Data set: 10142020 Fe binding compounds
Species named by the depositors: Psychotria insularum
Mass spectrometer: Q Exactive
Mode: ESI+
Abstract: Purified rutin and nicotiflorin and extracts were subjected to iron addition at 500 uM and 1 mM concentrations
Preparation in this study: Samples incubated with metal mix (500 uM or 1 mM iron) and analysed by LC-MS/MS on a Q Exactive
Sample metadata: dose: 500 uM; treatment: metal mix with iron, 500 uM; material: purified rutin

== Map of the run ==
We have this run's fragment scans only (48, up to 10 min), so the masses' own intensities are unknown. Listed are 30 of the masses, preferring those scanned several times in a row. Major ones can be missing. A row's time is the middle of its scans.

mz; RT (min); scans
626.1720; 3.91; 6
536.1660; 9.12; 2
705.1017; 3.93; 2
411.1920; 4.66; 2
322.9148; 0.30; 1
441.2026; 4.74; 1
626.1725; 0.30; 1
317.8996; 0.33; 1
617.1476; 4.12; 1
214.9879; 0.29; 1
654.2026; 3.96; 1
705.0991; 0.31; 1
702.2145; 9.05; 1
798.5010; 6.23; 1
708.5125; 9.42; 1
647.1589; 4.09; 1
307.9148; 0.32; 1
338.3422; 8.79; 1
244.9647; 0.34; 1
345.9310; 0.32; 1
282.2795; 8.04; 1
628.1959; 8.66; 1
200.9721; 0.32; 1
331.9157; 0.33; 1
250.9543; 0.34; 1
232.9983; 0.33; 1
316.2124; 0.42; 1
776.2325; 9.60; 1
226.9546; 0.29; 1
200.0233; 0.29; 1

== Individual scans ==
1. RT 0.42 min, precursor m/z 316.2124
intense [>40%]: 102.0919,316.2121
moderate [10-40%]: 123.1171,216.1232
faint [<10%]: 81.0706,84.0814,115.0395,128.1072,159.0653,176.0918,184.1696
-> [M+H]+ of C16H29NO5; a weak lead is COC(=O)CCC(=O)OCCN1C(C)(C)CC(O)CC1(C)C or something close to it. Likely class: Fatty Acyls.
Ranked candidates for C16H29NO5 [M+H]+:
- COC(=O)CCC(=O)OCCN1C(C)(C)CC(O)CC1(C)C (0.37)
- C=C(CC(=O)OC)OOCCN1C(C)(C)CC(O)CC1(C)C (0.07)
- COC(=O)CCC(=O)OCCN1C(C)(C)CCC(O)C1(C)C (0.05)
- not listed (0.51)
Peaks:
- 316.2121: precursor
- 216.1232: C10H18NO4+
- 176.0918: C7H14NO4+
- 159.0653: C7H11O4+
- 123.1171: C9H15+
- 115.0395: C5H7O3+
- 102.0919: C5H12NO+
- 84.0814: C5H10N+
- 81.0706: C6H9+

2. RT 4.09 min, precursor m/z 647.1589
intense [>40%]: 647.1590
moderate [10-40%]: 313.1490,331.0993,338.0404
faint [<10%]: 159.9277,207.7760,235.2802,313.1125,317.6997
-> C28H32NaO16+; most likely C28H32O16 as [M+Na]+. No structure assigned. Likely class: Flavonoids.
Ranked candidates for C28H32O16 [M+Na]+:
- COc1cc(-c2oc3cc(O)cc(O)c3c(=O)c2OCC2OC(OC3OC(C)C(O)C(O)C3O)C(O)C(O)C2O)ccc1O (0.23)
- Isorhamnetin 3-O-neohesperidoside, COc1cc(-c2oc3cc(O)cc(O)c3c(=O)c2OC2OC(CO)C(O)C(O)C2OC2OC(C)C(O)C(O)C2O)ccc1O (0.11)
- isorhamnetin-3-O-rutinoside, COc1cc(-c2oc3cc(O)cc(O)c3c(=O)c2OC2OC(COC3OC(C)C(O)C(O)C3O)C(O)C(O)C2O)ccc1O (0.10)
- COc1cc(-c2oc3cc(OC4OC(COC5OC(C)C(O)C(O)C5O)C(O)C(O)C4O)cc(O)c3c(=O)c2O)ccc1O (0.06)
- COc1cc(-c2oc3cc(O)cc(O)c3c(=O)c2O)ccc1OC1OC(CO)C(O)C(O)C1OC1OC(C)C(O)C(O)C1O (0.03)
- not listed (0.47)
Peaks:
- 647.1590: precursor
- 338.0404: C16H11NaO7+•
- 331.0993: C21H15O4+
- 313.1490: C12H25O9+
- 313.1125: C11H21O10+

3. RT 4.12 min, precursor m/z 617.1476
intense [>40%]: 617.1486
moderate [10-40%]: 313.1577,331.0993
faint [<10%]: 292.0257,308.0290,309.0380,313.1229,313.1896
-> Likely kaempferol-3-O-rutinoside, CC1OC(OCC2OC(Oc3c(-c4ccc(O)cc4)oc4cc(O)cc(O)c4c3=O)C(O)C(O)C2O)C(O)C(O)C1O or a close isomer (C27H30O15, [M+Na]+). Likely class: Flavonoids.
Ranked candidates for C27H30O15 [M+Na]+:
- kaempferol-3-O-rutinoside, CC1OC(OCC2OC(Oc3c(-c4ccc(O)cc4)oc4cc(O)cc(O)c4c3=O)C(O)C(O)C2O)C(O)C(O)C1O (0.48)
- Datiscetin-3-O-rutinoside, CC1OC(OCC2OC(Oc3c(-c4ccccc4O)oc4cc(O)cc(O)c4c3=O)C(O)C(O)C2O)C(O)C(O)C1O (0.08)
- Kaempferol-7-O-neohesperidoside, CC1OC(OC2C(Oc3c(-c4ccc(O)cc4)oc4cc(O)cc(O)c4c3=O)OC(CO)C(O)C2O)C(O)C(O)C1O (0.06)
- kaempfenol-3-rham(4)-gluc, CC1OC(OC2C(CO)OC(Oc3c(-c4ccc(O)cc4)oc4cc(O)cc(O)c4c3=O)C(O)C2O)C(O)C(O)C1O (0.05)
- Multiflorin B, CC1OC(Oc2c(-c3ccc(O)cc3)oc3cc(O)cc(O)c3c2=O)C(O)C(O)C1OC1OC(CO)C(O)C(O)C1O (0.05)
- not listed (0.28)
Peaks:
- 617.1486: precursor
- 331.0993: C21H15O4+
- 313.1577: C21H22NaO+
- 309.0380: C15H10NaO6+
- 308.0290: C15H9NaO6+•

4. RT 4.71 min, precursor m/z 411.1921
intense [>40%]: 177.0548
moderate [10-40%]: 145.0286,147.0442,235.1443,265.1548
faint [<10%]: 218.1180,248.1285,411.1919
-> Likely COc1cc(C=CC(=O)NCCCCNC(=O)C=Cc2ccc(O)cc2)ccc1O (C23H26N2O5, [M+H]+). Likely class: Cinnamic acids and derivatives.
Ranked candidates for C23H26N2O5 [M+H]+:
- COc1cc(C=CC(=O)NCCCCNC(=O)C=Cc2ccc(O)cc2)ccc1O (0.73)
- Coumaroyl feruloylputrescine, COc1cc(C=CC(=O)N(CCCCN)C(=O)C=Cc2ccc(O)cc2)ccc1O (0.04)
- not listed (0.23)
Peaks:
- 411.1919: precursor
- 265.1548: C14H21N2O3+
- 235.1443: C13H19N2O2+
- 218.1180: C13H16NO2+
- 177.0548: C10H9O3+ feruloyl acylium
- 147.0442: C9H7O2+ coumaroyl acylium
- 145.0286: C9H5O2+

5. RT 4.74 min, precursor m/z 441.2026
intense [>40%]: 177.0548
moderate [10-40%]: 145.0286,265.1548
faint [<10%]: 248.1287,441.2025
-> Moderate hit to Diferuloyl putrescine, COc1cc(C=CC(=O)NCCCCNC(=O)C=Cc2ccc(O)c(OC)c2)ccc1O; C24H28N2O6 as [M+H]+. The formula is firmer than the structure.
Peaks:
- 441.2025: precursor
- 265.1548: C14H21N2O3+
- 248.1287: C14H18NO3+
- 177.0548: C10H9O3+
- 145.0286: C9H5O2+

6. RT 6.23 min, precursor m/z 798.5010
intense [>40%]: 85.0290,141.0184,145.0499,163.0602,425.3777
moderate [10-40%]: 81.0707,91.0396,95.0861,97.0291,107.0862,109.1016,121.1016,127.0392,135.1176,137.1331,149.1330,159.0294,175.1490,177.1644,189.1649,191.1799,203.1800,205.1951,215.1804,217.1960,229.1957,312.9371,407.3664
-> C42H72NO13+; most likely C42H68O13 as [M+NH4]+. No structure assigned.
Ranked candidates for C42H68O13 [M+NH4]+:
- Azukisaponin I, CC1(C)CC(O)C2(C)CCC3(C)C(=CCC4C5(C)CCC(OC6OC(C(=O)O)C(O)C(O)C6OC6OC(CO)C(O)C(O)C6O)C(C)(C)C5CCC43C)C2C1 (0.20)
- CC1(C)CCC2(C)C(O)CC3(C)C(=CCC4C5(C)CCC(OC6OC(C(=O)O)C(O)C(O)C6OC6OC(CO)C(O)C(O)C6O)C(C)(C)C5CCC43C)C2C1 (0.05)
- CC1(C)CCC2(CO)CCC3(C)C(=CCC4C5(C)CCC(OC6OC(C(=O)O)C(O)C(OC7OC(CO)C(O)C(O)C7O)C6O)C(C)(C)C5CCC43C)C2C1 (in silico) (0.03)
- not listed (0.72)
Peaks:
- 425.3777: C30H49O+
- 229.1957: C17H25+
- 217.1960: C16H25+
- 215.1804: C16H23+
- 205.1951: C15H25+
- 203.1800: C15H23+
- 191.1799: C14H23+
- 189.1649: C14H21+
- 177.1644: C13H21+
- 175.1490: C13H19+
- 163.0602: C6H11O5+
- 159.0294: C6H7O5+
- 149.1330: C11H17+
- 145.0499: C6H9O4+
- 141.0184: C6H5O4+
- 137.1331: C10H17+
- 135.1176: C10H15+
- 127.0392: C6H7O3+
- 121.1016: C9H13+
- 109.1016: C8H13+
- 107.0862: C8H11+
- 97.0291: C5H5O2+
- 95.0861: C7H11+
- 91.0396: C3H7O3+
- 85.0290: C4H5O2+
- 81.0707: C6H9+

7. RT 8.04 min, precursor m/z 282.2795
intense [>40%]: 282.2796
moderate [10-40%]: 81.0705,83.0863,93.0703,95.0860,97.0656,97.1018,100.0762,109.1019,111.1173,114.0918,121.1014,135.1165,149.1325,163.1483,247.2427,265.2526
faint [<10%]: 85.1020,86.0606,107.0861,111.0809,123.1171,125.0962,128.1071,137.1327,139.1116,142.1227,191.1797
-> FA 18:1 amide, C18H35NO, [M+H]+ (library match). The chain is known only by its carbons and double bonds. Compound class: fatty acid amide.
Peaks:
- 282.2796: precursor
- 265.2526: C18H33O+
- 247.2427: C18H31+
- 149.1325: C11H17+
- 142.1227: C8H16NO+
- 139.1116: C9H15O+
- 135.1165: C10H15+
- 128.1071: C7H14NO+
- 125.0962: C8H13O+
- 123.1171: C9H15+
- 121.1014: C9H13+
- 114.0918: C6H12NO+
- 111.1173: C8H15+
- 111.0809: C7H11O+
- 109.1019: C8H13+
- 107.0861: C8H11+
- 100.0762: C5H10NO+
- 97.1018: C7H13+
- 97.0656: C6H9O+
- 95.0860: C7H11+
- 86.0606: C4H8NO+
- 85.1020: C6H13+
- 83.0863: C6H11+
- 81.0705: C6H9+

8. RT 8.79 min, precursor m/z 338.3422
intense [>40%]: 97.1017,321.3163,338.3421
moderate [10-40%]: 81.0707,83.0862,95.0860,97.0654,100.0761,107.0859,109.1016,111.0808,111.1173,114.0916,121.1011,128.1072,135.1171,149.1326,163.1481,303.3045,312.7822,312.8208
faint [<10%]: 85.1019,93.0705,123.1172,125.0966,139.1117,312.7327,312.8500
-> C22H44NO+; most likely C22H43NO as [M+H]+. No structure assigned. Likely class: Fatty Acyls.
Peaks:
- 338.3421: precursor
- 321.3163: C22H41O+
- 303.3045: C22H39+
- 163.1481: C12H19+
- 149.1326: C11H17+
- 139.1117: C9H15O+
- 135.1171: C10H15+
- 128.1072: C7H14NO+
- 125.0966: C8H13O+
- 123.1172: C9H15+
- 121.1011: C9H13+
- 114.0916: C6H12NO+
- 111.1173: C8H15+
- 111.0808: C7H11O+
- 109.1016: C8H13+
- 107.0859: C8H11+
- 100.0761: C5H10NO+
- 97.1017: C7H13+
- 97.0654: C6H9O+
- 95.0860: C7H11+
- 93.0705: C7H9+
- 85.1019: C6H13+
- 83.0862: C6H11+
- 81.0707: C6H9+

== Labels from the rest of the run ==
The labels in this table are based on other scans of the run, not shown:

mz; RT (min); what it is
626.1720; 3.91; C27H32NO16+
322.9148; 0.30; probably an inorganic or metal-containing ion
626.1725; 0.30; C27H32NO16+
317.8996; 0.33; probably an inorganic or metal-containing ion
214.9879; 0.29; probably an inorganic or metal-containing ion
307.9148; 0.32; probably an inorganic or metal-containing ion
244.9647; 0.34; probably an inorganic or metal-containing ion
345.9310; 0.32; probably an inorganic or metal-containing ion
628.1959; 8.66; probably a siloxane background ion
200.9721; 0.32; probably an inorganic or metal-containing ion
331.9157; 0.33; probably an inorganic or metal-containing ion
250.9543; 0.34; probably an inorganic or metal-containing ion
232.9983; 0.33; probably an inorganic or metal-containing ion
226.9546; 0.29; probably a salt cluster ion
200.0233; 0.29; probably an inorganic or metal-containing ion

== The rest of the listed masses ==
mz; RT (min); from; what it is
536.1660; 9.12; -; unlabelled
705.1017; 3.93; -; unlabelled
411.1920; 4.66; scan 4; likely COc1cc(C=CC(=O)NCCCCNC(=O)C=Cc2ccc(O)cc2)ccc1O, C23H26N2O5 [M+H]+
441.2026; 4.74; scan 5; tentatively Diferuloyl putrescine or an isomer, C24H28N2O6 [M+H]+
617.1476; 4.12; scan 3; likely kaempferol-3-O-rutinoside or an isomer, C27H30O15 [M+Na]+
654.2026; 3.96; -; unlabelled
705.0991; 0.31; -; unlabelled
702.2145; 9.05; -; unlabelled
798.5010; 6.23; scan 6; probably C42H68O13 [M+NH4]+
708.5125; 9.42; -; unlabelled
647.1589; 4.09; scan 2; probably C28H32O16 [M+Na]+
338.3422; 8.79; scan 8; probably C22H43NO [M+H]+
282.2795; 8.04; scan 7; putatively FA 18:1 amide, C18H35NO [M+H]+, usually a lab contaminant
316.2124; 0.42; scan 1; tentatively COC(=O)CCC(=O)OCCN1C(C)(C)CC(O)CC1(C)C or an isomer, C16H29NO5 [M+H]+, usually a lab contaminant
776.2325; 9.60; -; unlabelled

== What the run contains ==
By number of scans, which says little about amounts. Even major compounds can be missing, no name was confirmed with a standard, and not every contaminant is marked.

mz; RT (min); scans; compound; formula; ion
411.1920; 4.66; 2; likely COc1cc(C=CC(=O)NCCCCNC(=O)C=Cc2ccc(O)cc2)ccc1O; C23H26N2O5; [M+H]+
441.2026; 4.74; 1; tentatively Diferuloyl putrescine or an isomer; C24H28N2O6; [M+H]+
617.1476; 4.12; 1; likely kaempferol-3-O-rutinoside or an isomer; C27H30O15; [M+Na]+
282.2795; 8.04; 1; putatively FA 18:1 amide, usually a lab contaminant; C18H35NO; [M+H]+
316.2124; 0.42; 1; tentatively COC(=O)CCC(=O)OCCN1C(C)(C)CC(O)CC1(C)C or an isomer, usually a lab contaminant; C16H29NO5; [M+H]+